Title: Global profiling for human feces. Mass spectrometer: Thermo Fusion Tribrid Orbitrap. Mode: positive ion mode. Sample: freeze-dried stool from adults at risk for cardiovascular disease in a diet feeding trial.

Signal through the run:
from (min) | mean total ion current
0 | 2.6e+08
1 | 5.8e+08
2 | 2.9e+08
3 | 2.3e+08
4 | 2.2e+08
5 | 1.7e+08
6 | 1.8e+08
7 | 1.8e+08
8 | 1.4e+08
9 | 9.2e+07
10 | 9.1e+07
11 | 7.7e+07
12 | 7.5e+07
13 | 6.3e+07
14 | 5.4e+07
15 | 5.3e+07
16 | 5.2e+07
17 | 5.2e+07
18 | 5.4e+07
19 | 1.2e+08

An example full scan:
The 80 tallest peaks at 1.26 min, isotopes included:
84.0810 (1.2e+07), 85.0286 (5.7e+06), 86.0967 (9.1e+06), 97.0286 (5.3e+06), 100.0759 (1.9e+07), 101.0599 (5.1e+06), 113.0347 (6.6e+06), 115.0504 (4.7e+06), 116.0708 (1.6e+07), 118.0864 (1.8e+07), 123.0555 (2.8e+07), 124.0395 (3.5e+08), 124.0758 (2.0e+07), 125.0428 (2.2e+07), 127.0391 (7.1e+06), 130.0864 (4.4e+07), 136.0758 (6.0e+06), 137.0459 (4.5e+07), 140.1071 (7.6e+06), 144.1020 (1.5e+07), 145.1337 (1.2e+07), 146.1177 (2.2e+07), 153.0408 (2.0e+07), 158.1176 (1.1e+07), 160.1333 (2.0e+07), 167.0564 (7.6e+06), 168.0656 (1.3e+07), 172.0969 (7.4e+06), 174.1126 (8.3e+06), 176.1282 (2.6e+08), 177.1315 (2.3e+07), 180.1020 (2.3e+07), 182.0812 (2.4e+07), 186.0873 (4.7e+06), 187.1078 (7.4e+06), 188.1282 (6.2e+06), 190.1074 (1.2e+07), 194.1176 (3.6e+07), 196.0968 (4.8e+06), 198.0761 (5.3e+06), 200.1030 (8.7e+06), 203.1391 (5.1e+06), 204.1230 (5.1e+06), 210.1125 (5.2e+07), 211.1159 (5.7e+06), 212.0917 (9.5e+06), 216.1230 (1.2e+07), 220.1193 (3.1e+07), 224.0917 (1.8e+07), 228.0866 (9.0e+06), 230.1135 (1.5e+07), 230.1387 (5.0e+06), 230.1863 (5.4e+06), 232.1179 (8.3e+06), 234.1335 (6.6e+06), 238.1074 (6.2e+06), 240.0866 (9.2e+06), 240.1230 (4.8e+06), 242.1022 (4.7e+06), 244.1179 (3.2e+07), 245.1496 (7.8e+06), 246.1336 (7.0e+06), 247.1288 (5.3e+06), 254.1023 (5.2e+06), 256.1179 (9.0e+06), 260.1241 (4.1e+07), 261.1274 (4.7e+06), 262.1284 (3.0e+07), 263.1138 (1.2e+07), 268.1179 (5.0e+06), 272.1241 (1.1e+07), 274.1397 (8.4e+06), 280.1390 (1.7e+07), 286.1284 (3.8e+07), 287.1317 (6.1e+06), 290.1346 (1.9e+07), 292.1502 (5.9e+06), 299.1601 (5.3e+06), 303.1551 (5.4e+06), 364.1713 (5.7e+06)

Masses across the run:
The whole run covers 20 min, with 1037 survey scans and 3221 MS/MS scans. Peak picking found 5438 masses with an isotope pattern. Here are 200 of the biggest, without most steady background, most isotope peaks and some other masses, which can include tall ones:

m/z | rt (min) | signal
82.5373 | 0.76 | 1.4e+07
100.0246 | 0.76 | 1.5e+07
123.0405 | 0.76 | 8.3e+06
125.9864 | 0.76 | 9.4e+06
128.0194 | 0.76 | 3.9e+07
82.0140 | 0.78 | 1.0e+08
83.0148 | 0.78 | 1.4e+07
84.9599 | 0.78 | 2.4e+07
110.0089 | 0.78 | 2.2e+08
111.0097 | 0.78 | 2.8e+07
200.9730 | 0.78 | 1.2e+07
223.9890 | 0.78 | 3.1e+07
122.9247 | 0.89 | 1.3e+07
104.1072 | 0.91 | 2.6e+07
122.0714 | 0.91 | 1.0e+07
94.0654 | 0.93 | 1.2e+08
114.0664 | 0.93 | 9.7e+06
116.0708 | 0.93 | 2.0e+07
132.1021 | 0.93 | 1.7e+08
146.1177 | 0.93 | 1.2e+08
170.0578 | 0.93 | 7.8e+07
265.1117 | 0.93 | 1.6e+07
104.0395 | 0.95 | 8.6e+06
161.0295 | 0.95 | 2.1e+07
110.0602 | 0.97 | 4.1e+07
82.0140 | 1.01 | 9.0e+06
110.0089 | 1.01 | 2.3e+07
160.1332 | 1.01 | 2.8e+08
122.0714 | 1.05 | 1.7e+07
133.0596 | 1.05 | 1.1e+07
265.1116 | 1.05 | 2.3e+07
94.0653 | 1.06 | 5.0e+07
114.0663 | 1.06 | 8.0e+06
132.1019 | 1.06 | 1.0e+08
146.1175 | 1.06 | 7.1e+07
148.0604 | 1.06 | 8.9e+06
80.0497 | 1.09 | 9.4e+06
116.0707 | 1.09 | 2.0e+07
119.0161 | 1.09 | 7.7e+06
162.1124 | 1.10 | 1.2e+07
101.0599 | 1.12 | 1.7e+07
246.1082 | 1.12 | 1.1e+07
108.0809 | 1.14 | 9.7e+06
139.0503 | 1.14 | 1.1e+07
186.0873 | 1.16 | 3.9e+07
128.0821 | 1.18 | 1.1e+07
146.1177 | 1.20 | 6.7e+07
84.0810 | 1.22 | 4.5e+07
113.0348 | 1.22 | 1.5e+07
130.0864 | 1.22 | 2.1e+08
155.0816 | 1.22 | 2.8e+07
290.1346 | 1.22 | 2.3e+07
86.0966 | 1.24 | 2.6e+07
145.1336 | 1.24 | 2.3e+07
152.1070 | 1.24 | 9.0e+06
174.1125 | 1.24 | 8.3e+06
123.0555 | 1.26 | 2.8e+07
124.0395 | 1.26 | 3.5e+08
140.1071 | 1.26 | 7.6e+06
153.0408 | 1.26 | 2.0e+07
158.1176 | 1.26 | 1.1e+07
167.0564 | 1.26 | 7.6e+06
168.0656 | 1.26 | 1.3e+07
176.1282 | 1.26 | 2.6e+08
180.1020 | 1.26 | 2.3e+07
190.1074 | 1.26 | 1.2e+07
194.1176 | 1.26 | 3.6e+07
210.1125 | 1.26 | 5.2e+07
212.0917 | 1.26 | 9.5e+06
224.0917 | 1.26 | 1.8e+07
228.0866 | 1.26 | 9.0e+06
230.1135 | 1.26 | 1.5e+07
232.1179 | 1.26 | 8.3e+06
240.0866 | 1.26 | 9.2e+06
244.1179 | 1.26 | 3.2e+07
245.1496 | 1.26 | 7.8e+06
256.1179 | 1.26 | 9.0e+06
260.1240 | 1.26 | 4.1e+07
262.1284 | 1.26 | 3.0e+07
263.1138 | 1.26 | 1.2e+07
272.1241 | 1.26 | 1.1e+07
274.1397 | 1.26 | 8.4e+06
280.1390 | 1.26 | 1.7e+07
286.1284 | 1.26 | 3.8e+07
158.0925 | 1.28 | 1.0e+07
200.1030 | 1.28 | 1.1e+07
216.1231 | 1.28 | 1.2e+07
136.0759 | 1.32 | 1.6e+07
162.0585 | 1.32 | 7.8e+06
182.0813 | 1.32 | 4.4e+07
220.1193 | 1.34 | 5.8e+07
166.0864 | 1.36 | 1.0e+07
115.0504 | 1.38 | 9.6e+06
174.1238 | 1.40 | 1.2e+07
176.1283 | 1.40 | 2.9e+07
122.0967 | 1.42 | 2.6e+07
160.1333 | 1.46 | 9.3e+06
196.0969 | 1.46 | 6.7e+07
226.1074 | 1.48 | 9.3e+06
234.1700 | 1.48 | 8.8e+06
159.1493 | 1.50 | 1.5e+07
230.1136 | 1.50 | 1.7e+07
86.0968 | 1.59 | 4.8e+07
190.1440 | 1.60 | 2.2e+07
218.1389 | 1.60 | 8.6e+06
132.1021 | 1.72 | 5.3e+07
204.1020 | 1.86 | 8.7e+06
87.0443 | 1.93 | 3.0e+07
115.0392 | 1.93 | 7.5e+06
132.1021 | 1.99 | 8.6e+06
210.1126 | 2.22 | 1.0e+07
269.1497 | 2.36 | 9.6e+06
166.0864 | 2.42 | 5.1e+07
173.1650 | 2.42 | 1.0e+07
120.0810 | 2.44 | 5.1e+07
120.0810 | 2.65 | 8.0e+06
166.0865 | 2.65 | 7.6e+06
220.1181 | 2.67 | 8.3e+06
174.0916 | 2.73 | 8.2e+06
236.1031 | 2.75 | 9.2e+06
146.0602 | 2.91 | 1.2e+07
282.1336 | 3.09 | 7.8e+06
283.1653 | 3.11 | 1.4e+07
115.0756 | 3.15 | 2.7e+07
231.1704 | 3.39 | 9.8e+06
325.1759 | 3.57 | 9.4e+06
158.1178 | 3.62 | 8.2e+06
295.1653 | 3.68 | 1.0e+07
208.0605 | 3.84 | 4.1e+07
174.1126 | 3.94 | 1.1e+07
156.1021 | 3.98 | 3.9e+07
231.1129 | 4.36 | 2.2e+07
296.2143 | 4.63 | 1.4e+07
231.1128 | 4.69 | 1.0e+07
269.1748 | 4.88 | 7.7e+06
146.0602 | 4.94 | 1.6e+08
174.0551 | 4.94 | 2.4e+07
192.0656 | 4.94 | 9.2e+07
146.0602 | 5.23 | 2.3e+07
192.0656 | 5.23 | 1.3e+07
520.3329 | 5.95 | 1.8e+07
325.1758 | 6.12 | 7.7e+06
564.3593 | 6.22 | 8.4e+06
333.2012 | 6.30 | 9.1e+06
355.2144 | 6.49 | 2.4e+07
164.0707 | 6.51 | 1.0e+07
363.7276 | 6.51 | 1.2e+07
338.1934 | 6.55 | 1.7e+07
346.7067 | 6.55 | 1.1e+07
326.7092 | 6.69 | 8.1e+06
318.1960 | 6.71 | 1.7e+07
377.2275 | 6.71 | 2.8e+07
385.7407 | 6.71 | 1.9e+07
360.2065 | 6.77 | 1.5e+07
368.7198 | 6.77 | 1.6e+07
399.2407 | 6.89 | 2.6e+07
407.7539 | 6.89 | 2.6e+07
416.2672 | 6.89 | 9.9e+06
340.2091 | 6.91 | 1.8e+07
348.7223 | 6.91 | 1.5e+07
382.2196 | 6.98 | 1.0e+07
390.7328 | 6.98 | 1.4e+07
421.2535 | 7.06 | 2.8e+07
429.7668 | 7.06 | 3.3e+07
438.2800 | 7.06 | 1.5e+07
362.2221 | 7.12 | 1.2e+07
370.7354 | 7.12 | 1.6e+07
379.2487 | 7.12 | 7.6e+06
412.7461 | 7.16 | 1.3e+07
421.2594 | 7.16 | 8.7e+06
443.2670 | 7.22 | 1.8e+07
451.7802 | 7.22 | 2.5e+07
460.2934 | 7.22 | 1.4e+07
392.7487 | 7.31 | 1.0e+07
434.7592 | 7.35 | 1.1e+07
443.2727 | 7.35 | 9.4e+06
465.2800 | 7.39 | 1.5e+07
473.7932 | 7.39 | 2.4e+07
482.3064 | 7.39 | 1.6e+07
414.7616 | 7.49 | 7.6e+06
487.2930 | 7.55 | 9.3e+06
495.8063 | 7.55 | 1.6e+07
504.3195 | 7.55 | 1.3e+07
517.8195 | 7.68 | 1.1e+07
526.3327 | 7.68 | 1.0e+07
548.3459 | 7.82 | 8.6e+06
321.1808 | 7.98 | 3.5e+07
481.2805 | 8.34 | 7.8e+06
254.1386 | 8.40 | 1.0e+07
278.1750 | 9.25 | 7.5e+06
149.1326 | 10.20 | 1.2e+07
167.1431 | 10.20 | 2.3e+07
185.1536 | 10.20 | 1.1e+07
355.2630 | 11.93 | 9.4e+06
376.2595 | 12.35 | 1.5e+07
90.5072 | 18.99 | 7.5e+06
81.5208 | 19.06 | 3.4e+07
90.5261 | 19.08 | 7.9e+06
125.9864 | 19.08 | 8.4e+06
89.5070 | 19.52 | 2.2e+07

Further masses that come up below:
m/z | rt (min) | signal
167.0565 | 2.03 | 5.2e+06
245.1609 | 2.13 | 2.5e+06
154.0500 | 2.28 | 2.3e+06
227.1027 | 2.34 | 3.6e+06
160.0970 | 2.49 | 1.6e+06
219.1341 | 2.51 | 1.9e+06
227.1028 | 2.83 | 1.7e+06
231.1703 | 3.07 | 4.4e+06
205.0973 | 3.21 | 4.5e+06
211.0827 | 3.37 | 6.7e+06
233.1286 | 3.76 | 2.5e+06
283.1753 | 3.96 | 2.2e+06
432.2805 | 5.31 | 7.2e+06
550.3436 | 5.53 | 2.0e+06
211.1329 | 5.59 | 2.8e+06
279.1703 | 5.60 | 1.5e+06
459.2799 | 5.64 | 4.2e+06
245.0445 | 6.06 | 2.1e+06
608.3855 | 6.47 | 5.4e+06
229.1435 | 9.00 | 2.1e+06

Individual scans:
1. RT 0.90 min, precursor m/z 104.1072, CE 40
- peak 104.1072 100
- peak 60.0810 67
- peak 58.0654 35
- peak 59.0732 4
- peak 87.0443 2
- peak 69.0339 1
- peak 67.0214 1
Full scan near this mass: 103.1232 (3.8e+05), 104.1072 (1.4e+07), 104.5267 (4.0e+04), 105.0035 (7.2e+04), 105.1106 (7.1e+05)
[M]+ of C5H14NO: Choline, C[N+](C)(C)CCO. Confidence 0.93.
Assigned peaks: 58.0654 C3H8N+ dimethyliminium | 60.0810 C3H10N+ protonated trimethylamine | 104.1072 precursor
Candidates for C5H14NO [M]+, with the chance of each: Choline, C[N+](C)(C)CCO, p=93% | other, p=7%

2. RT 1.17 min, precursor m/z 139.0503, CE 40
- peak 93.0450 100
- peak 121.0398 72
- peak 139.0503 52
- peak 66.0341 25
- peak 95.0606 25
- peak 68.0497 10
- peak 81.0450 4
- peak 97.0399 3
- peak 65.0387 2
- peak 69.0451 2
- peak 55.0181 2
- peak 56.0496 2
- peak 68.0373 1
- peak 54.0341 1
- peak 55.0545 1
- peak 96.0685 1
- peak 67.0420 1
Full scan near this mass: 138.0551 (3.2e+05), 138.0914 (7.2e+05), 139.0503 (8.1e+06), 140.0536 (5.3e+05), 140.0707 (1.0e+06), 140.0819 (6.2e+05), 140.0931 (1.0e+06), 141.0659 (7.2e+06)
[M+H]+ of Urocanic acid (C6H6N2O2); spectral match. c1ncc(C=CC(=O)O)[nH]1. Class: Organoheterocyclic compounds > Azoles.
Assigned peaks: 66.0341 C4H4N+ loss of C2H3NO2 | 68.0497 C4H6N+ loss of C2HNO2 | 69.0451 C3H5N2+ loss of C3H2O2 | 93.0450 C5H5N2+ loss of CH2O2 | 95.0606 C5H7N2+ loss of CO2 | 97.0399 C4H5N2O+ loss of C2H2O | 121.0398 C6H5N2O+ loss of H2O | 139.0503 precursor

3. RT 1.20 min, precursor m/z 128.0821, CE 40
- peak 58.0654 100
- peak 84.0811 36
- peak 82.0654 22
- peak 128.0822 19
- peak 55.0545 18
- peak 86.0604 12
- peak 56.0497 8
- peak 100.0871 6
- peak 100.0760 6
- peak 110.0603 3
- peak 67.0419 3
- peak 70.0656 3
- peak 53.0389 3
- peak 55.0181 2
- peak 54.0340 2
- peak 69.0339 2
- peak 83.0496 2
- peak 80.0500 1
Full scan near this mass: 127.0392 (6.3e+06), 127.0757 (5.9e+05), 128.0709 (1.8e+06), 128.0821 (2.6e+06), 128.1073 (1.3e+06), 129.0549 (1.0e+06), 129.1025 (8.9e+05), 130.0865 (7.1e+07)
[M+H]+ of C5H9N3O; best candidate, uncertain: 2-imino-1,5-dimethylimidazolidin-4-one, CC1C(=O)NC(=N)N1C. Confidence 0.62. The spectrum may be mixed.
Assigned peaks: 55.0545 C4H7+ loss of CH3N3O | 56.0497 C3H6N+ loss of C2H4N2O | 58.0654 C3H8N+ loss of C2H2N2O | 86.0604 C4H8NO+ loss of CH2N2 | 100.0871 C4H10N3+ loss of CO | 128.0822 precursor
Candidates for C5H9N3O [M+H]+, with the chance of each: 2-imino-1,5-dimethylimidazolidin-4-one, CC1C(=O)NC(=N)N1C, p=62% | 2-amino-4,4-dimethyl-1H-imidazol-5-one, CC1(C)N=C(N)NC1=O, p=18% | other, p=20%

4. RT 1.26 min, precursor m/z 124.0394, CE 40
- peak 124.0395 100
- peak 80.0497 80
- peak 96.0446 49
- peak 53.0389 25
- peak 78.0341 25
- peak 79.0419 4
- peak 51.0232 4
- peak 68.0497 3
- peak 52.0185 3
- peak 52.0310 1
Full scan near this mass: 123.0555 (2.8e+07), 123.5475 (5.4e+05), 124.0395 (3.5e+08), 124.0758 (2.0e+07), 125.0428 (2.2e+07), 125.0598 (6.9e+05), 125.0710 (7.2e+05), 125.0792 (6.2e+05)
nicotinic acid, C6H5NO2, [M+H]+, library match (level 2). SMILES O=C(O)c1cccnc1 The isomer Isonicotinic acid (O=C(O)c1ccncc1) fits about as well.
Assigned peaks: 51.0232 C4H3+ loss of C2H3NO2 | 53.0389 C4H5+ loss of C2HNO2 | 68.0497 C4H6N+ loss of C2O2 | 78.0341 C5H4N+ loss of CH2O2 | 80.0497 C5H6N+ loss of CO2 | 96.0446 C5H6NO+ loss of CO | 124.0395 precursor

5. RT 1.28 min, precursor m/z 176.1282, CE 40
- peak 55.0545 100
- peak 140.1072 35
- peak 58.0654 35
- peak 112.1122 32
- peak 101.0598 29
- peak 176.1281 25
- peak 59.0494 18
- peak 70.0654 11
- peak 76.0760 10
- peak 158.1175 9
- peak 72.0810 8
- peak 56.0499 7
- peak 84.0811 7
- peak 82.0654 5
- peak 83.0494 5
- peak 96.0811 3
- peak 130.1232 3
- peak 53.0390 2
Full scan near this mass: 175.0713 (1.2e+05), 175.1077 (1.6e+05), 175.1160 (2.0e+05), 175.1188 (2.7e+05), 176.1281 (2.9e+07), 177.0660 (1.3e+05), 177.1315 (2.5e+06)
Likely 5-(2-hydroxypropylamino)pentanoic acid, CC(O)CNCCCCC(=O)O (C8H17NO3, [M+H]+). Confidence 0.77.
Assigned peaks: 55.0545 C4H7+ | 56.0499 C3H6N+ | 58.0654 C3H8N+ | 59.0494 C3H7O+ | 70.0654 C4H8N+ | 72.0810 C4H10N+ | 76.0760 C3H10NO+ | 82.0654 C5H8N+ | 83.0494 C5H7O+ | 84.0811 C5H10N+ loss of C3H8O3 | 101.0598 C5H9O2+ (piece *CCCCC(=O)O) | 112.1122 C7H14N+ loss of CH2O2 + H2O | 140.1072 C8H14NO+ loss of 2 H2O | 158.1175 C8H16NO2+ loss of H2O | 176.1281 precursor
Candidates for C8H17NO3 [M+H]+, with the chance of each: 5-(2-hydroxypropylamino)pentanoic acid, CC(O)CNCCCCC(=O)O, p=77% | other, p=23%

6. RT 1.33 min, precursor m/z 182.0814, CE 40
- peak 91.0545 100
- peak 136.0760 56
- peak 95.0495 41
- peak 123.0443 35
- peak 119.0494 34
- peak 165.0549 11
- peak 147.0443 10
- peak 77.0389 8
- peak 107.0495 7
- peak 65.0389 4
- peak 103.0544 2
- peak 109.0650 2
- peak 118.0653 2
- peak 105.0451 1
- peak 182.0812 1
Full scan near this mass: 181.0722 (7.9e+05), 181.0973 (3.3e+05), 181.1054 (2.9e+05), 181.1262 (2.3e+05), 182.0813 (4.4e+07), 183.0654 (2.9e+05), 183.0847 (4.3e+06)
Putatively Tyrosine (C9H11NO3, [M+H]+): NC(Cc1ccc(O)cc1)C(=O)O.
Assigned peaks: 65.0389 C5H5+ | 77.0389 C6H5+ phenyl | 91.0545 C7H7+ benzyl/tropylium | 95.0495 C6H7O+ (piece *c1ccc(O)cc1) | 103.0544 C8H7+ loss of CH5NO3 | 107.0495 C7H7O+ hydroxybenzyl | 109.0650 C7H9O+ (piece *Cc1ccc(O)cc1) | 118.0653 C8H8N+ loss of CH2O2 + H2O | 119.0494 C8H7O+ loss of CH5NO2 | 123.0443 C7H7O2+ loss of C2H5NO | 136.0760 C8H10NO+ tyrosine immonium | 147.0443 C9H7O2+ loss of H2O + NH3 | 165.0549 C9H9O3+ loss of NH3 | 182.0812 precursor

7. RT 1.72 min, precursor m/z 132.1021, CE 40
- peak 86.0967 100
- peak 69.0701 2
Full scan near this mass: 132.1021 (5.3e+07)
Tentatively Isoleucine, CCC(C)C(N)C(=O)O or a related isomer (C6H13NO2, [M+H]+). Confidence 0.53. Class: Carboxylic acids and derivatives.
Assigned peaks: 86.0967 C5H12N+ loss of CH2O2
Candidates for C6H13NO2 [M+H]+, with the chance of each: Isoleucine, CCC(C)C(N)C(=O)O, p=26% | Leucine, CC(C)CC(N)C(=O)O, p=9% | Norleucine, CCCCC(N)C(=O)O, p=3% | other, p=62%

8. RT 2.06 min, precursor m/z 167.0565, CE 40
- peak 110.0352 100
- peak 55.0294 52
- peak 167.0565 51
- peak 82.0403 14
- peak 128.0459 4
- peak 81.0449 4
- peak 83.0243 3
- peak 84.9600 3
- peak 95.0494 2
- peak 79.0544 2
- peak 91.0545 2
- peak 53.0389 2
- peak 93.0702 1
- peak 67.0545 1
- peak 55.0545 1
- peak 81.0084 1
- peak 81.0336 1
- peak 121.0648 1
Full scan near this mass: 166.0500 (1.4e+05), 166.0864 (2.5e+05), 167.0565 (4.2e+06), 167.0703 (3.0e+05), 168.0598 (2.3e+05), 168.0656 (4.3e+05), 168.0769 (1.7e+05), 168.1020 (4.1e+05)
[M+H]+ of C6H6N4O2; best candidate, uncertain: 1-Methylxanthine, Cn1c(=O)[nH]c2nc[nH]c2c1=O. Confidence 0.67. Class: Imidazopyrimidines.
Assigned peaks: 55.0294 C2H3N2+ | 82.0403 C3H4N3+ loss of C3H3NO2 | 110.0352 C4H4N3O+ loss of C2H3NO | 167.0565 precursor
Candidates for C6H6N4O2 [M+H]+, with the chance of each: 1-Methylxanthine, Cn1c(=O)[nH]c2nc[nH]c2c1=O, p=67% | other, p=33%

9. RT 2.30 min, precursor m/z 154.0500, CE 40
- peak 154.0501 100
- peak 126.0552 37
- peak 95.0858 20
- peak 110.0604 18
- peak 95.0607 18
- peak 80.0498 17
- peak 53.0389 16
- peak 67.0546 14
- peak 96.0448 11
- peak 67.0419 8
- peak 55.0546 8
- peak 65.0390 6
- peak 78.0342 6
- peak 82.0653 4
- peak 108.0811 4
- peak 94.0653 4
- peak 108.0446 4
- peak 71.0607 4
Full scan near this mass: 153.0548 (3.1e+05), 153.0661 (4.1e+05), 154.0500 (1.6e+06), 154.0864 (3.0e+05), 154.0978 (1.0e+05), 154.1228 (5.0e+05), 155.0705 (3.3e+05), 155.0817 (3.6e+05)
[M+H]+ of C7H7NO3; best candidate, uncertain: 1-Methyl-6-oxo-1,6-dihydropyridine-3-carboxylic acid, Cn1cc(C(=O)O)ccc1=O. Confidence 0.68.
Assigned peaks: 53.0389 C4H5+ | 55.0546 C4H7+ loss of C3HNO3 | 65.0390 C5H5+ loss of C2H3NO3 | 67.0546 C5H7+ loss of C2HNO3 | 78.0342 C5H4N+ loss of C2H4O3 | 80.0498 C5H6N+ loss of C2H2O3 | 82.0653 C5H8N+ loss of C2O3 | 96.0448 C5H6NO+ loss of C2H2O2 | 108.0446 C6H6NO+ loss of CH2O2 | 110.0604 C6H8NO+ loss of CO2 | 126.0552 C6H8NO2+ loss of CO | 154.0501 precursor
Candidates for C7H7NO3 [M+H]+, with the chance of each: 1-Methyl-6-oxo-1,6-dihydropyridine-3-carboxylic acid, Cn1cc(C(=O)O)ccc1=O, p=68% | other, p=32%

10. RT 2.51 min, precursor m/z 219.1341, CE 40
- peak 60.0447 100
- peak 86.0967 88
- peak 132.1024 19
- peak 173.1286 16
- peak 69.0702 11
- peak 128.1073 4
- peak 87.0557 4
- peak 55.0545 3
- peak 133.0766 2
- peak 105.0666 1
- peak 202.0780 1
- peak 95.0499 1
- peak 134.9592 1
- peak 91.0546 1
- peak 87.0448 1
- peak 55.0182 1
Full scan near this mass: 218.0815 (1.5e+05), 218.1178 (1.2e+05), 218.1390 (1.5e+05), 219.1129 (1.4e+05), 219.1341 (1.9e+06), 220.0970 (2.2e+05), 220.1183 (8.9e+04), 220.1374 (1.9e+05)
Neutral formula C9H18N2O4 ([M+H]+); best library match Serylleucine, SMILES CC(C)CC(NC(=O)C(N)CO)C(=O)O. Isomers are not excluded.
Assigned peaks: 60.0447 C2H6NO+ | 69.0702 C5H9+ | 86.0967 C5H12N+ | 87.0557 C3H7N2O+ | 105.0666 C3H9N2O2+ | 128.1073 C7H14NO+ loss of C2H5NO3 | 132.1024 C6H14NO2+ loss of C3H5NO2 | 173.1286 C8H17N2O2+ loss of CH2O2

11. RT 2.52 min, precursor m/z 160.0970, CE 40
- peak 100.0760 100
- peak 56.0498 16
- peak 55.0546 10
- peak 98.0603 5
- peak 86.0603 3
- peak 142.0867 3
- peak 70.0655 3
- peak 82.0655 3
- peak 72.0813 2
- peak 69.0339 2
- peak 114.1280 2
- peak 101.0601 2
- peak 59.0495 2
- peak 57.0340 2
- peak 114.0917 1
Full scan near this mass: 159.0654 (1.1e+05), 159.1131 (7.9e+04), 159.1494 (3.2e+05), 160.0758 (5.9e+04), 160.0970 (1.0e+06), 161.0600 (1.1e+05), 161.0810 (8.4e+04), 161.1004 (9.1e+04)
Likely C2:0 N-Acyl 5-aminovaleric acid, CC(=O)NCCCCC(=O)O (C7H13NO3, [M+H]+). Confidence 0.86.
Assigned peaks: 55.0546 C4H7+ | 56.0498 C3H6N+ | 98.0603 C5H8NO+ loss of C2H6O2 | 100.0760 C5H10NO+ (piece *CCCNC(C)=O)
Candidates for C7H13NO3 [M+H]+, with the chance of each: C2:0 N-Acyl 5-aminovaleric acid, CC(=O)NCCCCC(=O)O, p=86% | other, p=14%

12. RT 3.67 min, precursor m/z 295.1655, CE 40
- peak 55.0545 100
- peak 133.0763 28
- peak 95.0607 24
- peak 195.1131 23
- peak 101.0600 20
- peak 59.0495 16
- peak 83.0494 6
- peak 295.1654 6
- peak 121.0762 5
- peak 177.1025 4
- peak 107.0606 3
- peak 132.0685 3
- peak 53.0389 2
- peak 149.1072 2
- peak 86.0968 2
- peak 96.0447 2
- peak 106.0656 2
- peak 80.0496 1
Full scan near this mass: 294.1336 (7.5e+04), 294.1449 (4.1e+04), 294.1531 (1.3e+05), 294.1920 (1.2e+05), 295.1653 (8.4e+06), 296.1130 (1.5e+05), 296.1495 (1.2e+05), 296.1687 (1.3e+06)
Tentatively H-Tyr-Leu-OH, CC(C)CC(NC(=O)C(N)Cc1ccc(O)cc1)C(=O)O or a related isomer (C15H22N2O4, [M+H]+). The call may need more than this one scan. Confidence 0.64.
Assigned peaks: 55.0545 C4H7+ | 59.0495 C3H7O+ | 83.0494 C5H7O+ | 95.0607 C5H7N2+ | 101.0600 C5H9O2+ | 121.0762 C7H9N2+ | 133.0763 C8H9N2+ | 195.1131 C10H15N2O2+ | 295.1654 precursor

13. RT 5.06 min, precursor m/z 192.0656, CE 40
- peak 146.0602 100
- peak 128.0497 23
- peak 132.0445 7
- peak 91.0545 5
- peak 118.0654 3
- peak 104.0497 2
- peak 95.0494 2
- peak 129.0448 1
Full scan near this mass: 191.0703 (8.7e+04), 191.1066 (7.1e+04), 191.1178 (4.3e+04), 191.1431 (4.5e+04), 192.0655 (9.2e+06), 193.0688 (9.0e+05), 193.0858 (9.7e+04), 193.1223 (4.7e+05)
[M+H]+, C10H9NO3, O=C(O)CC1C(=O)Nc2ccccc21, (2-oxo-2,3-dihydro-1H-indol-3-yl)acetic acid [level 2] The isomer 2-oxo-1,2,3,4-tetrahydroquinoline-4-carboxylic acid (O=C1CC(C(=O)O)c2ccccc2N1) fits about as well. Class: Organoheterocyclic compounds > Indoles and derivatives.
Assigned peaks: 91.0545 C7H7+ | 95.0494 C6H7O+ loss of C4H3NO2 | 104.0497 C7H6N+ loss of C3H4O3 | 118.0654 C8H8N+ loss of C2H2O3 | 128.0497 C9H6N+ loss of CH2O2 + H2O | 132.0445 C8H6NO+ loss of C2H4O2 | 146.0602 C9H8NO+ loss of CH2O2

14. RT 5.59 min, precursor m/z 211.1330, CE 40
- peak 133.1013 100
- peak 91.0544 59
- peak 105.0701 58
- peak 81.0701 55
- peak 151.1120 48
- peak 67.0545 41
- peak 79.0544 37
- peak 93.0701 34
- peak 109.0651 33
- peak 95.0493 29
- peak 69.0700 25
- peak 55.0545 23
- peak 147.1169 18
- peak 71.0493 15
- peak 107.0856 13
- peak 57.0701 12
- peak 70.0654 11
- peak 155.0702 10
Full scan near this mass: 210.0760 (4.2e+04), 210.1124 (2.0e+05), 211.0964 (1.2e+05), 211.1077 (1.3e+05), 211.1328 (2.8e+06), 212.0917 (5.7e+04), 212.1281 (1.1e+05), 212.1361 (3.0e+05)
Neutral formula C12H18O3 ([M+H]+); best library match Jasmonic acid, SMILES C1CC(=O)C(CC=CCC)C1CC(=O)O.
Assigned peaks: 55.0545 C4H7+ (piece *C=CCC) | 57.0701 C4H9+ (piece *C=CCC) | 67.0545 C5H7+ | 69.0700 C5H9+ (piece *CC=CCC) | 71.0493 C4H7O+ | 79.0544 C6H7+ | 81.0701 C6H9+ | 91.0544 C7H7+ | 93.0701 C7H9+ | 95.0493 C6H7O+ | 105.0701 C8H9+ | 107.0856 C8H11+ | 109.0651 C7H9O+ | 133.1013 C10H13+ loss of C2H6O3 | 147.1169 C11H15+ loss of CH2O2 + H2O | 151.1120 C10H15O+ (piece *C1CCC(=O)C1CC=CCC) | 155.0702 C8H11O3+ (piece *CC1C(=O)CCC1CC(=O)O)

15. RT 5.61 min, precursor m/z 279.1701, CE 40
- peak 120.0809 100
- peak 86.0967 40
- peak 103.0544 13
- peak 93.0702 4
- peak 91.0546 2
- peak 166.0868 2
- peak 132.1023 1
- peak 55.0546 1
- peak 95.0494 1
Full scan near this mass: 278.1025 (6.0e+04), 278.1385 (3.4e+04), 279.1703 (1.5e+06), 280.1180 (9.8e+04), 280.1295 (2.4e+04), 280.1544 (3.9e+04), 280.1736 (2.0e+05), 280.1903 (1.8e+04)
Tentatively H-Phe-Leu-OH, CC(C)CC(NC(=O)C(N)Cc1ccccc1)C(=O)O or a related isomer (C15H22N2O3, [M+H]+). Confidence 0.54.
Assigned peaks: 86.0967 C5H12N+ | 103.0544 C8H7+ | 120.0809 C8H10N+

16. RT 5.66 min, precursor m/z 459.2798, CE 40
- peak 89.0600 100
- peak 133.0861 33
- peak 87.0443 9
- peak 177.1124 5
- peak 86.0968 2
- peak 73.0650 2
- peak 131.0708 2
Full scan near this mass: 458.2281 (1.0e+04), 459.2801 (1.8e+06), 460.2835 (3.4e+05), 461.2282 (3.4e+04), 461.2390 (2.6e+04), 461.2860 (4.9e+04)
[M+H]+ of C20H42O11: decaethylene glycol, OCCOCCOCCOCCOCCOCCOCCOCCOCCOCCO. Confidence 0.92. Class: Organooxygen compounds.
Assigned peaks: 87.0443 C4H7O2+ | 89.0600 C4H9O2+ (piece *CCOCCO) | 133.0861 C6H13O3+ (piece *CCOCCOCCO) | 177.1124 C8H17O4+ (piece *CCOCCOCCOCCO)
Candidates for C20H42O11 [M+H]+, with the chance of each: decaethylene glycol, OCCOCCOCCOCCOCCOCCOCCOCCOCCOCCO, p=92% | other, p=8%

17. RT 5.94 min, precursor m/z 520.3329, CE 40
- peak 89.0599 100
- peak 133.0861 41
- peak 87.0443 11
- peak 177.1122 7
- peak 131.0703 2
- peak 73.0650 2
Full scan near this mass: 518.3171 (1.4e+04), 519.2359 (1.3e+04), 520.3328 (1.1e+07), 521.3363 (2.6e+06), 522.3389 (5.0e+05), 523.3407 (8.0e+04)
Level 2: undecaethylene glycol | C22H46O12 | [M+NH4]+ | OCCOCCOCCOCCOCCOCCOCCOCCOCCOCCOCCO. Compound class: Organic oxygen compounds / Organooxygen compounds.
Assigned peaks: 73.0650 C4H9O+ | 87.0443 C4H7O2+ | 89.0599 C4H9O2+ (piece *CCOCCO) | 131.0703 C6H11O3+ | 133.0861 C6H13O3+ (piece *CCOCCOCCO) | 177.1122 C8H17O4+ (piece *CCOCCOCCOCCO)

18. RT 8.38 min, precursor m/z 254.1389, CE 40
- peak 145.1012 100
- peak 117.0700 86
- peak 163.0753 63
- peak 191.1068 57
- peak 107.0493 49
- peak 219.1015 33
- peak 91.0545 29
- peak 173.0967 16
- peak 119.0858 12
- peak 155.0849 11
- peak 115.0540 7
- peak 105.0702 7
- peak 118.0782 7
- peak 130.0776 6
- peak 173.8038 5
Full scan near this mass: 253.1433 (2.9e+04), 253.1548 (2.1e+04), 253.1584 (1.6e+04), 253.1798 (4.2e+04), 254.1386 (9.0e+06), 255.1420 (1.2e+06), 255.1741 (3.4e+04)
Likely Ibuprofen carboxy acid, CC(Cc1ccc(C(C)C(=O)O)cc1)C(=O)O (C13H16O4, [M+NH4]+). Confidence 0.83. Class: Phenylpropanoic acids.
Assigned peaks: 91.0545 C7H7+ benzyl/tropylium | 105.0702 C8H9+ | 107.0493 C7H7O+ | 115.0540 C9H7+ | 117.0700 C9H9+ | 119.0858 C9H11+ | 145.1012 C11H13+ | 163.0753 C10H11O2+ loss of C3H9NO2 | 173.0967 C12H13O+ | 191.1068 C12H15O2+ loss of CH5NO2 | 219.1015 C13H15O3+ loss of H2O + NH3
Candidates for C13H16O4 [M+NH4]+, with the chance of each: Ibuprofen carboxy acid, CC(Cc1ccc(C(C)C(=O)O)cc1)C(=O)O, p=83% | 2-[3-(1-carboxyethyl)-5-methylphenyl]propanoic acid, Cc1cc(C(C)C(=O)O)cc(C(C)C(=O)O)c1, p=4% | other, p=13%

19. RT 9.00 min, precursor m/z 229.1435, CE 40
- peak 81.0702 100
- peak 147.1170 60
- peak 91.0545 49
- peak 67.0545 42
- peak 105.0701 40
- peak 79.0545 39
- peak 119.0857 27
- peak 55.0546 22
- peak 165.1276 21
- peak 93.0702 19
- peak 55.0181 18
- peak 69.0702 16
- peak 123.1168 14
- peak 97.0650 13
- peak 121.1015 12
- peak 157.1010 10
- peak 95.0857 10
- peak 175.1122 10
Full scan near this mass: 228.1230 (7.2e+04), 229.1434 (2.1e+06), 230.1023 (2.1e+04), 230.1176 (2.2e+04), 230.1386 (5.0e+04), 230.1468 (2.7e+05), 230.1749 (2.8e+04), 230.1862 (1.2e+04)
Lipid FA 12:2;O2 (C12H20O4, [M+H]+), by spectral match. Compound class: fatty acid.
Assigned peaks: 55.0181 C3H3O+ | 55.0546 C4H7+ | 67.0545 C5H7+ | 69.0702 C5H9+ | 79.0545 C6H7+ | 81.0702 C6H9+ | 91.0545 C7H7+ | 93.0702 C7H9+ | 95.0857 C7H11+ | 97.0650 C6H9O+ | 105.0701 C8H9+ | 119.0857 C9H11+ | 121.1015 C9H13+ | 123.1168 C9H15+ | 147.1170 C11H15+ | 157.1010 C12H13+ | 165.1276 C11H17O+ loss of CH2O2 + H2O | 175.1122 C12H15O+ loss of 3 H2O

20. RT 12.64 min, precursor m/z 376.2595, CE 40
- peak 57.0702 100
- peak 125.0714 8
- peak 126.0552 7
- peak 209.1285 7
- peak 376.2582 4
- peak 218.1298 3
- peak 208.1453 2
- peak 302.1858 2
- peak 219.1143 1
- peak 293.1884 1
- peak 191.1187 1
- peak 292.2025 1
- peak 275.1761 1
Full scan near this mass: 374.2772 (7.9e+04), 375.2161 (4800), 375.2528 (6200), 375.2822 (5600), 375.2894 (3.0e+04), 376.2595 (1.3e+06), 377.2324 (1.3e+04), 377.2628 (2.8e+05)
Likely CC(C)(C)C(=O)Nc1cc(NC(=O)C(C)(C)C)cc(NC(=O)C(C)(C)C)c1 (C21H33N3O3, [M+H]+). Confidence 0.73. Class: Benzene and substituted derivatives.
Assigned peaks: 57.0702 C4H9+ (piece *C(C)(C)C) | 125.0714 C6H9N2O+ | 126.0552 C6H8NO2+ | 209.1285 C11H17N2O2+ | 376.2582 precursor
Candidates for C21H33N3O3 [M+H]+, with the chance of each: CC(C)(C)C(=O)Nc1cc(NC(=O)C(C)(C)C)cc(NC(=O)C(C)(C)C)c1, p=73% | other, p=27%

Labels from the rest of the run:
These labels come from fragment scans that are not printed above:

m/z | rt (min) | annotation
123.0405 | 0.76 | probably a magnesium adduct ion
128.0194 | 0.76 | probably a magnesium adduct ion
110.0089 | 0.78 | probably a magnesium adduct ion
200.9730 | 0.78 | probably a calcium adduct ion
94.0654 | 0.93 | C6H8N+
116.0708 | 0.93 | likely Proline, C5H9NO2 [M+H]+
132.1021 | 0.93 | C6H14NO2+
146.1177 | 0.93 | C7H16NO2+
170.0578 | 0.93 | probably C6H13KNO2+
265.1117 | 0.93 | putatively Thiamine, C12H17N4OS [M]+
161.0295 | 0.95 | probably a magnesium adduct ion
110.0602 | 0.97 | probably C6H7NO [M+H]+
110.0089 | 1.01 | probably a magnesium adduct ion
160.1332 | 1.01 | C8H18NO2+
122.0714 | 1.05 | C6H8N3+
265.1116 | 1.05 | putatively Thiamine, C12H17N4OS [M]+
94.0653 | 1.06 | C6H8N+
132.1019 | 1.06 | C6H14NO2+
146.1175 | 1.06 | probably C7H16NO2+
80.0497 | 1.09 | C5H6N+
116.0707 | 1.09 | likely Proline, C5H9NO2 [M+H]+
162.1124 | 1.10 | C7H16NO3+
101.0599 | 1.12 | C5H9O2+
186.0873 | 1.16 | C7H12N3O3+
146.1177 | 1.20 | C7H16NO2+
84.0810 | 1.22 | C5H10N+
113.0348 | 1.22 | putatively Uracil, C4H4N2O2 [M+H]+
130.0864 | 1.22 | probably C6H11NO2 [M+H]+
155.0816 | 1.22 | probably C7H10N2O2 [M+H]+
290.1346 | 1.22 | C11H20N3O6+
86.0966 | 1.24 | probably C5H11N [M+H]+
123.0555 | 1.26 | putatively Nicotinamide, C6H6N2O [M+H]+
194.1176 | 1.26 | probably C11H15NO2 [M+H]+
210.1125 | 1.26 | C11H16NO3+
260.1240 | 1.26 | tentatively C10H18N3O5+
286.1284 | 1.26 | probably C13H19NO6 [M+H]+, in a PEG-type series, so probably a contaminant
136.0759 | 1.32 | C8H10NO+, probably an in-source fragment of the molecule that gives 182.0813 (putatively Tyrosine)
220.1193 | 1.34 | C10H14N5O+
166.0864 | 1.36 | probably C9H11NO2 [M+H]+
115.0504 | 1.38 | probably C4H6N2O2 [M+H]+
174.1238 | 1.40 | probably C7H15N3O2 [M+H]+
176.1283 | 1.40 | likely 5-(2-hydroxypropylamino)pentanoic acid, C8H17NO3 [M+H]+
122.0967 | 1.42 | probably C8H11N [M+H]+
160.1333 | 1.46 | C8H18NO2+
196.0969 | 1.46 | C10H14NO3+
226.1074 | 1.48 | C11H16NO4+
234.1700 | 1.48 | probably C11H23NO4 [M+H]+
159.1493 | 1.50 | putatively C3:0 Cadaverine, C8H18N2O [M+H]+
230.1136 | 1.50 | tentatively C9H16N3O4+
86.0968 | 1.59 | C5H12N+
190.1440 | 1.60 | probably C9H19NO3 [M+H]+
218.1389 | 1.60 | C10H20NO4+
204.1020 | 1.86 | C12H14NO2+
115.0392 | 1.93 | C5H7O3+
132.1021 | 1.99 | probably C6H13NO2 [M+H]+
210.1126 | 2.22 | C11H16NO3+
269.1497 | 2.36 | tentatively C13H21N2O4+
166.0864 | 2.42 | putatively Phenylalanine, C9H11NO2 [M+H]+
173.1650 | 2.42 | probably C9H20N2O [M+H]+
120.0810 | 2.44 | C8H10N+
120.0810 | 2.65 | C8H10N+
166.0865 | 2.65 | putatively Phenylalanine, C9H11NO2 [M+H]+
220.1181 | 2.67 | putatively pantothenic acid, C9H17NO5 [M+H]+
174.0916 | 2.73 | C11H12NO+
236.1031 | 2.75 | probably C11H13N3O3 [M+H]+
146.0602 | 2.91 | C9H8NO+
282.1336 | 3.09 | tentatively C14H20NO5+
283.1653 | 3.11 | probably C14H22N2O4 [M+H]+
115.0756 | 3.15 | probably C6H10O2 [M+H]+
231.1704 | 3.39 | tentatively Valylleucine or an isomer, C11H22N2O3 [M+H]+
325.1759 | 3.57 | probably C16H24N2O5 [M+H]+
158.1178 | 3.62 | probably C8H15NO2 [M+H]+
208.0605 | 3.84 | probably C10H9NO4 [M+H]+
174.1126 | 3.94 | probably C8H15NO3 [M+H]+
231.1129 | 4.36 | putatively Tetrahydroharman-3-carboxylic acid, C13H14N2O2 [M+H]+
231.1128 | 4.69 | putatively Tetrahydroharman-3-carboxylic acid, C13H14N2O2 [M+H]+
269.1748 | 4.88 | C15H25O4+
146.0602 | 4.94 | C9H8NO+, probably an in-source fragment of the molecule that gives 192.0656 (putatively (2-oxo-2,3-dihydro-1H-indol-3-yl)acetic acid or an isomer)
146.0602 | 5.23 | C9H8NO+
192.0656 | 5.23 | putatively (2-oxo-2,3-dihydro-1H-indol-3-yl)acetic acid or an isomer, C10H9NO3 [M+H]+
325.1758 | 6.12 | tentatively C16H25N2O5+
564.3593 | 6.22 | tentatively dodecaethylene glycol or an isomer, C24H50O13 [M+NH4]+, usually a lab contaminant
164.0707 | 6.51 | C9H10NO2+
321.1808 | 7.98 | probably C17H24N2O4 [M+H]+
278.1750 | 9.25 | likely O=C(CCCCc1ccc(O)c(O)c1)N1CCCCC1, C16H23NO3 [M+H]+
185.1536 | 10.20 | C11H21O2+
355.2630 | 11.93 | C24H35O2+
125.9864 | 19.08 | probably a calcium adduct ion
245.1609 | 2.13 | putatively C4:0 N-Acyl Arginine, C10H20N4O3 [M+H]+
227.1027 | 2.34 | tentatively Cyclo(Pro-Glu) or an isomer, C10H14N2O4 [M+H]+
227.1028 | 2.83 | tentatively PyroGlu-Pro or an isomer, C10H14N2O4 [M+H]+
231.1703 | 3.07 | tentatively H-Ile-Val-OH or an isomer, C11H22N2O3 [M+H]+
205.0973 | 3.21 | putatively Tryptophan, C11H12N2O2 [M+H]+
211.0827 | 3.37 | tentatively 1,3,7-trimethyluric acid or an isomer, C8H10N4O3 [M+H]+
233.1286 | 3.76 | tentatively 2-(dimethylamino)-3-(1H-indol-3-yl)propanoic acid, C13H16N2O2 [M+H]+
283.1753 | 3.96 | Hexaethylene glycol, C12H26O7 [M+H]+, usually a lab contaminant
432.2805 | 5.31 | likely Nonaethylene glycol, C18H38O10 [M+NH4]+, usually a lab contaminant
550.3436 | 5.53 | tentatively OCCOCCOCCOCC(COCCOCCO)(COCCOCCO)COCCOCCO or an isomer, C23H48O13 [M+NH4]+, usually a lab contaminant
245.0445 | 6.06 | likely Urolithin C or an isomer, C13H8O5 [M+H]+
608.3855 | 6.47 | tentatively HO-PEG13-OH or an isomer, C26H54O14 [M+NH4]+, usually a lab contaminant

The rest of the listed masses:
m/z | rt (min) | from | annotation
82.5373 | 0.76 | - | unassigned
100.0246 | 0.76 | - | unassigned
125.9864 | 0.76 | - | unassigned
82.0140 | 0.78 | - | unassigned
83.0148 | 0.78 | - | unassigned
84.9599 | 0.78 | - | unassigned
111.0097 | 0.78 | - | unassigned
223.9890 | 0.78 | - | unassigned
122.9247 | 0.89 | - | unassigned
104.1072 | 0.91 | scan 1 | Choline, C5H14NO [M]+
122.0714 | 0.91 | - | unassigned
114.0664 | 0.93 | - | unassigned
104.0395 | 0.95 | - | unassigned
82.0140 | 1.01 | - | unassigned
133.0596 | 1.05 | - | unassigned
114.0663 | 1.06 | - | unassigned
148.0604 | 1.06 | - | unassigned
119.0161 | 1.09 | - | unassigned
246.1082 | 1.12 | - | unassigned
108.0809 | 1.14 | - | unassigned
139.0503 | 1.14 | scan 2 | putatively Urocanic acid, C6H6N2O2 [M+H]+
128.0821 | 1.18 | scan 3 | tentatively 2-imino-1,5-dimethylimidazolidin-4-one, C5H9N3O [M+H]+ (the spectrum may be mixed)
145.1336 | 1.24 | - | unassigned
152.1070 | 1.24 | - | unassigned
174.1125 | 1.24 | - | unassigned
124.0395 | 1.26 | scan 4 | putatively nicotinic acid or an isomer, C6H5NO2 [M+H]+, though it lies in a PEG-type series
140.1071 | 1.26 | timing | probably [M+H-2H2O]+ of the molecule that gives 176.1282 (likely 5-(2-hydroxypropylamino)pentanoic acid)
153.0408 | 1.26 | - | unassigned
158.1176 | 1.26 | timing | probably [M+H-H2O]+ of the molecule that gives 176.1282 (likely 5-(2-hydroxypropylamino)pentanoic acid)
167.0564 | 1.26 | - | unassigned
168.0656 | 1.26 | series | probably a PEG-type polymer or detergent, one of a series with steps of C2H4O
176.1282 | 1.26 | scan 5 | likely 5-(2-hydroxypropylamino)pentanoic acid, C8H17NO3 [M+H]+
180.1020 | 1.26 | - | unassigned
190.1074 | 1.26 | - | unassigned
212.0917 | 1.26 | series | probably a PEG-type polymer or detergent, one of a series with steps of C2H4O
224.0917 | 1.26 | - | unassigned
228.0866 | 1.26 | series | probably a PEG-type polymer or detergent, one of a series with steps of C2H4O
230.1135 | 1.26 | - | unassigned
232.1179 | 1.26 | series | probably a PEG-type polymer or detergent, one of a series with steps of C2H4O
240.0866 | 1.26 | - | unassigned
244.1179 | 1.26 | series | probably a PEG-type polymer or detergent, one of a series with steps of C2H4O
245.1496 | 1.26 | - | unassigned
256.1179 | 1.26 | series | probably a PEG-type polymer or detergent, one of a series with steps of C2H4O
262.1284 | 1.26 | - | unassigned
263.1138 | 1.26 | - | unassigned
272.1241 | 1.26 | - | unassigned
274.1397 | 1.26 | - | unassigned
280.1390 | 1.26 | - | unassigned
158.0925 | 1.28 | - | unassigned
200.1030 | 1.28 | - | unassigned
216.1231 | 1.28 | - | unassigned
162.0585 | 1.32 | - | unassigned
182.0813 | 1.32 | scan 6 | putatively Tyrosine, C9H11NO3 [M+H]+
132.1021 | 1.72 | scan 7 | tentatively Isoleucine or an isomer, C6H13NO2 [M+H]+
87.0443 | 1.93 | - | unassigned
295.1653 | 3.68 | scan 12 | tentatively H-Tyr-Leu-OH or an isomer, C15H22N2O4 [M+H]+
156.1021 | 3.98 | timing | probably [M+H-H2O]+ of the molecule that gives 174.1126 (C8H15NO3)
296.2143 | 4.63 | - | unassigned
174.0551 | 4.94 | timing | probably [M+H-H2O]+ of the molecule that gives 192.0656 (putatively (2-oxo-2,3-dihydro-1H-indol-3-yl)acetic acid or an isomer)
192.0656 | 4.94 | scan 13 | putatively (2-oxo-2,3-dihydro-1H-indol-3-yl)acetic acid or an isomer, C10H9NO3 [M+H]+
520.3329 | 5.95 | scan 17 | putatively undecaethylene glycol, C22H46O12 [M+NH4]+, usually a lab contaminant
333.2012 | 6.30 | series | probably a PEG-type polymer or detergent, one of a series with steps of C2H4O
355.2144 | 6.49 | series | probably a PEG-type polymer or detergent, one of a series with steps of C2H4O
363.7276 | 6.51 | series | probably a PEG-type polymer or detergent, one of a series with steps of C2H4O
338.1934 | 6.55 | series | probably a PEG-type polymer or detergent, one of a series with steps of C2H4O
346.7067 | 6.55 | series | probably a PEG-type polymer or detergent, one of a series with steps of C2H4O
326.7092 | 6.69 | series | probably a PEG-type polymer or detergent, one of a series with steps of C2H4O
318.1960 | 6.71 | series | probably a PEG-type polymer or detergent, one of a series with steps of C2H4O
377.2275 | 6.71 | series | probably a PEG-type polymer or detergent, one of a series with steps of C2H4O
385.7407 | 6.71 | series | probably a PEG-type polymer or detergent, one of a series with steps of C2H4O
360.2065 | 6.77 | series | probably a PEG-type polymer or detergent, one of a series with steps of C2H4O
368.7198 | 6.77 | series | probably a PEG-type polymer or detergent, one of a series with steps of C2H4O
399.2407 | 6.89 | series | probably a PEG-type polymer or detergent, one of a series with steps of C2H4O
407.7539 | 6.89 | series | probably a PEG-type polymer or detergent, one of a series with steps of C2H4O
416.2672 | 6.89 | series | probably a PEG-type polymer or detergent, one of a series with steps of C2H4O
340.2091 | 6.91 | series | probably a PEG-type polymer or detergent, one of a series with steps of C2H4O
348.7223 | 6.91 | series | probably a PEG-type polymer or detergent, one of a series with steps of C2H4O
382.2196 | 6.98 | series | probably a PEG-type polymer or detergent, one of a series with steps of C2H4O
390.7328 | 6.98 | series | probably a PEG-type polymer or detergent, one of a series with steps of C2H4O
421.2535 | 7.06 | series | probably a PEG-type polymer or detergent, one of a series with steps of C2H4O
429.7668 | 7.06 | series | probably a PEG-type polymer or detergent, one of a series with steps of C2H4O
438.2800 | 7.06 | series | probably a PEG-type polymer or detergent, one of a series with steps of C2H4O
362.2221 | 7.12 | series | probably a PEG-type polymer or detergent, one of a series with steps of C2H4O
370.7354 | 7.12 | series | probably a PEG-type polymer or detergent, one of a series with steps of C2H4O
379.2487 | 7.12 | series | probably a PEG-type polymer or detergent, one of a series with steps of C2H4O
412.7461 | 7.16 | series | probably a PEG-type polymer or detergent, one of a series with steps of C2H4O
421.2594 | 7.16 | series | probably a PEG-type polymer or detergent, one of a series with steps of C2H4O
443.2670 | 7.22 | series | probably a PEG-type polymer or detergent, one of a series with steps of C2H4O
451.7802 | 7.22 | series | probably a PEG-type polymer or detergent, one of a series with steps of C2H4O
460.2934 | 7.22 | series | probably a PEG-type polymer or detergent, one of a series with steps of C2H4O
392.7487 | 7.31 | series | probably a PEG-type polymer or detergent, one of a series with steps of C2H4O
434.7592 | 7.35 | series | probably a PEG-type polymer or detergent, one of a series with steps of C2H4O
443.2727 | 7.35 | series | probably a PEG-type polymer or detergent, one of a series with steps of C2H4O
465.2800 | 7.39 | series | probably a PEG-type polymer or detergent, one of a series with steps of C2H4O
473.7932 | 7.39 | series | probably a PEG-type polymer or detergent, one of a series with steps of C2H4O
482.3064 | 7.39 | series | probably a PEG-type polymer or detergent, one of a series with steps of C2H4O
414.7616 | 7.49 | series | probably a PEG-type polymer or detergent, one of a series with steps of C2H4O
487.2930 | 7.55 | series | probably a PEG-type polymer or detergent, one of a series with steps of C2H4O
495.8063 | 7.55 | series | probably a PEG-type polymer or detergent, one of a series with steps of C2H4O
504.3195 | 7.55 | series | probably a PEG-type polymer or detergent, one of a series with steps of C2H4O
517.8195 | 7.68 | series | probably a PEG-type polymer or detergent, one of a series with steps of C2H4O
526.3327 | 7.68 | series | probably a PEG-type polymer or detergent, one of a series with steps of C2H4O
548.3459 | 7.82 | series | probably a PEG-type polymer or detergent, one of a series with steps of C2H4O
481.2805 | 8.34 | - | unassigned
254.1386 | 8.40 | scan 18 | likely Ibuprofen carboxy acid, C13H16O4 [M+NH4]+
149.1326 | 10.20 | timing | probably [M+H-2H2O]+ of the molecule that gives 185.1536 (C11H20O2)
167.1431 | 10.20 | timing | probably [M+H-H2O]+ of the molecule that gives 185.1536 (C11H20O2)
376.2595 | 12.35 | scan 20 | likely CC(C)(C)C(=O)Nc1cc(NC(=O)C(C)(C)C)cc(NC(=O)C(C)(C)C)c1, C21H33N3O3 [M+H]+, usually a lab contaminant
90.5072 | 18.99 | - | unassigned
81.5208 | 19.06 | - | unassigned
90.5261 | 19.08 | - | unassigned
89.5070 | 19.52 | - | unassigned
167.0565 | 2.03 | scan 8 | tentatively 1-Methylxanthine, C6H6N4O2 [M+H]+
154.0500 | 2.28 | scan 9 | tentatively 1-Methyl-6-oxo-1,6-dihydropyridine-3-carboxylic acid, C7H7NO3 [M+H]+
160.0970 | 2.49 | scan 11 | likely C2:0 N-Acyl 5-aminovaleric acid, C7H13NO3 [M+H]+
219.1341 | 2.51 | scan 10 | putatively Serylleucine or an isomer, C9H18N2O4 [M+H]+
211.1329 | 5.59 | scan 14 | putatively Jasmonic acid, C12H18O3 [M+H]+
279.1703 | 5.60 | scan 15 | tentatively H-Phe-Leu-OH or an isomer, C15H22N2O3 [M+H]+
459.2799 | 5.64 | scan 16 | decaethylene glycol, C20H42O11 [M+H]+, usually a lab contaminant
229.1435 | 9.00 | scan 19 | putatively FA 12:2;O2, C12H20O4 [M+H]+

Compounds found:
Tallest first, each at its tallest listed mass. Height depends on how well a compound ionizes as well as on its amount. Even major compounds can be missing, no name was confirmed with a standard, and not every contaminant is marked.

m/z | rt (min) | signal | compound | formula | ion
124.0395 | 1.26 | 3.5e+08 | putatively nicotinic acid or an isomer | C6H5NO2 | [M+H]+
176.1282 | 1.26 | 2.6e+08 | likely 5-(2-hydroxypropylamino)pentanoic acid | C8H17NO3 | [M+H]+
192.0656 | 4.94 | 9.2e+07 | putatively (2-oxo-2,3-dihydro-1H-indol-3-yl)acetic acid or an isomer | C10H9NO3 | [M+H]+
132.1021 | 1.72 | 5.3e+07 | tentatively Isoleucine or an isomer | C6H13NO2 | [M+H]+
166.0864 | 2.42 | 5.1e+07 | putatively Phenylalanine | C9H11NO2 | [M+H]+
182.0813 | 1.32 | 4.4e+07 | putatively Tyrosine | C9H11NO3 | [M+H]+
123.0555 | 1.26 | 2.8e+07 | putatively Nicotinamide | C6H6N2O | [M+H]+
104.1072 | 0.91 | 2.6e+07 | Choline | C5H14NO | [M]+
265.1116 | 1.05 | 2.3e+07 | putatively Thiamine | C12H17N4OS | [M]+
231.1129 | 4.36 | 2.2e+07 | putatively Tetrahydroharman-3-carboxylic acid | C13H14N2O2 | [M+H]+
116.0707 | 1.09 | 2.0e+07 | likely Proline | C5H9NO2 | [M+H]+
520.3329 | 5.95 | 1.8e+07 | putatively undecaethylene glycol, usually a lab contaminant | C22H46O12 | [M+NH4]+
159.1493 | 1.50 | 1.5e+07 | putatively C3:0 Cadaverine | C8H18N2O | [M+H]+
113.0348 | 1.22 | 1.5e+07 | putatively Uracil | C4H4N2O2 | [M+H]+
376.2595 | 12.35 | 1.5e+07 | likely CC(C)(C)C(=O)Nc1cc(NC(=O)C(C)(C)C)cc(NC(=O)C(C)(C)C)c1, usually a lab contaminant | C21H33N3O3 | [M+H]+
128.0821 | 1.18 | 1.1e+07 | tentatively 2-imino-1,5-dimethylimidazolidin-4-one (the spectrum may be mixed) | C5H9N3O | [M+H]+
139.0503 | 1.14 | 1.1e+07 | putatively Urocanic acid | C6H6N2O2 | [M+H]+
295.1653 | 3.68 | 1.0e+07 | tentatively H-Tyr-Leu-OH or an isomer | C15H22N2O4 | [M+H]+
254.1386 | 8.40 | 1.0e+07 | likely Ibuprofen carboxy acid | C13H16O4 | [M+NH4]+
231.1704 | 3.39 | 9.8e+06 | tentatively Valylleucine or an isomer | C11H22N2O3 | [M+H]+
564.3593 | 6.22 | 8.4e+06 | tentatively dodecaethylene glycol or an isomer, usually a lab contaminant | C24H50O13 | [M+NH4]+
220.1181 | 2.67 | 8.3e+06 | putatively pantothenic acid | C9H17NO5 | [M+H]+
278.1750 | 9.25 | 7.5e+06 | likely O=C(CCCCc1ccc(O)c(O)c1)N1CCCCC1 | C16H23NO3 | [M+H]+
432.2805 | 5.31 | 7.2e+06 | likely Nonaethylene glycol, usually a lab contaminant | C18H38O10 | [M+NH4]+
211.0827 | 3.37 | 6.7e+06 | tentatively 1,3,7-trimethyluric acid or an isomer | C8H10N4O3 | [M+H]+
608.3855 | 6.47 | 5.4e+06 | tentatively HO-PEG13-OH or an isomer, usually a lab contaminant | C26H54O14 | [M+NH4]+
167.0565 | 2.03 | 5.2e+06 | tentatively 1-Methylxanthine | C6H6N4O2 | [M+H]+
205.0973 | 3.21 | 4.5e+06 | putatively Tryptophan | C11H12N2O2 | [M+H]+
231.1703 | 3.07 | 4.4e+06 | tentatively H-Ile-Val-OH or an isomer | C11H22N2O3 | [M+H]+
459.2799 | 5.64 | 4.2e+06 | decaethylene glycol, usually a lab contaminant | C20H42O11 | [M+H]+
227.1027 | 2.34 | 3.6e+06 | tentatively Cyclo(Pro-Glu) or an isomer | C10H14N2O4 | [M+H]+
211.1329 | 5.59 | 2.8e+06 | putatively Jasmonic acid | C12H18O3 | [M+H]+
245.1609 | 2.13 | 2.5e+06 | putatively C4:0 N-Acyl Arginine | C10H20N4O3 | [M+H]+
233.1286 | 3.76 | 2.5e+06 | tentatively 2-(dimethylamino)-3-(1H-indol-3-yl)propanoic acid | C13H16N2O2 | [M+H]+
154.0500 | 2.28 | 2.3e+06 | tentatively 1-Methyl-6-oxo-1,6-dihydropyridine-3-carboxylic acid | C7H7NO3 | [M+H]+
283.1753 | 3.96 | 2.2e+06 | Hexaethylene glycol, usually a lab contaminant | C12H26O7 | [M+H]+
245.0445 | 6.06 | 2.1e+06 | likely Urolithin C or an isomer | C13H8O5 | [M+H]+
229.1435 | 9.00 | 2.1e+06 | putatively FA 12:2;O2 | C12H20O4 | [M+H]+
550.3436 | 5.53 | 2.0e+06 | tentatively OCCOCCOCCOCC(COCCOCCO)(COCCOCCO)COCCOCCO or an isomer, usually a lab contaminant | C23H48O13 | [M+NH4]+
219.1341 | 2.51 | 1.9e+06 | putatively Serylleucine or an isomer | C9H18N2O4 | [M+H]+
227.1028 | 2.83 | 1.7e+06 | tentatively PyroGlu-Pro or an isomer | C10H14N2O4 | [M+H]+
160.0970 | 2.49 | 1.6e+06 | likely C2:0 N-Acyl 5-aminovaleric acid | C7H13NO3 | [M+H]+
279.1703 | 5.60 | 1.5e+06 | tentatively H-Phe-Leu-OH or an isomer | C15H22N2O3 | [M+H]+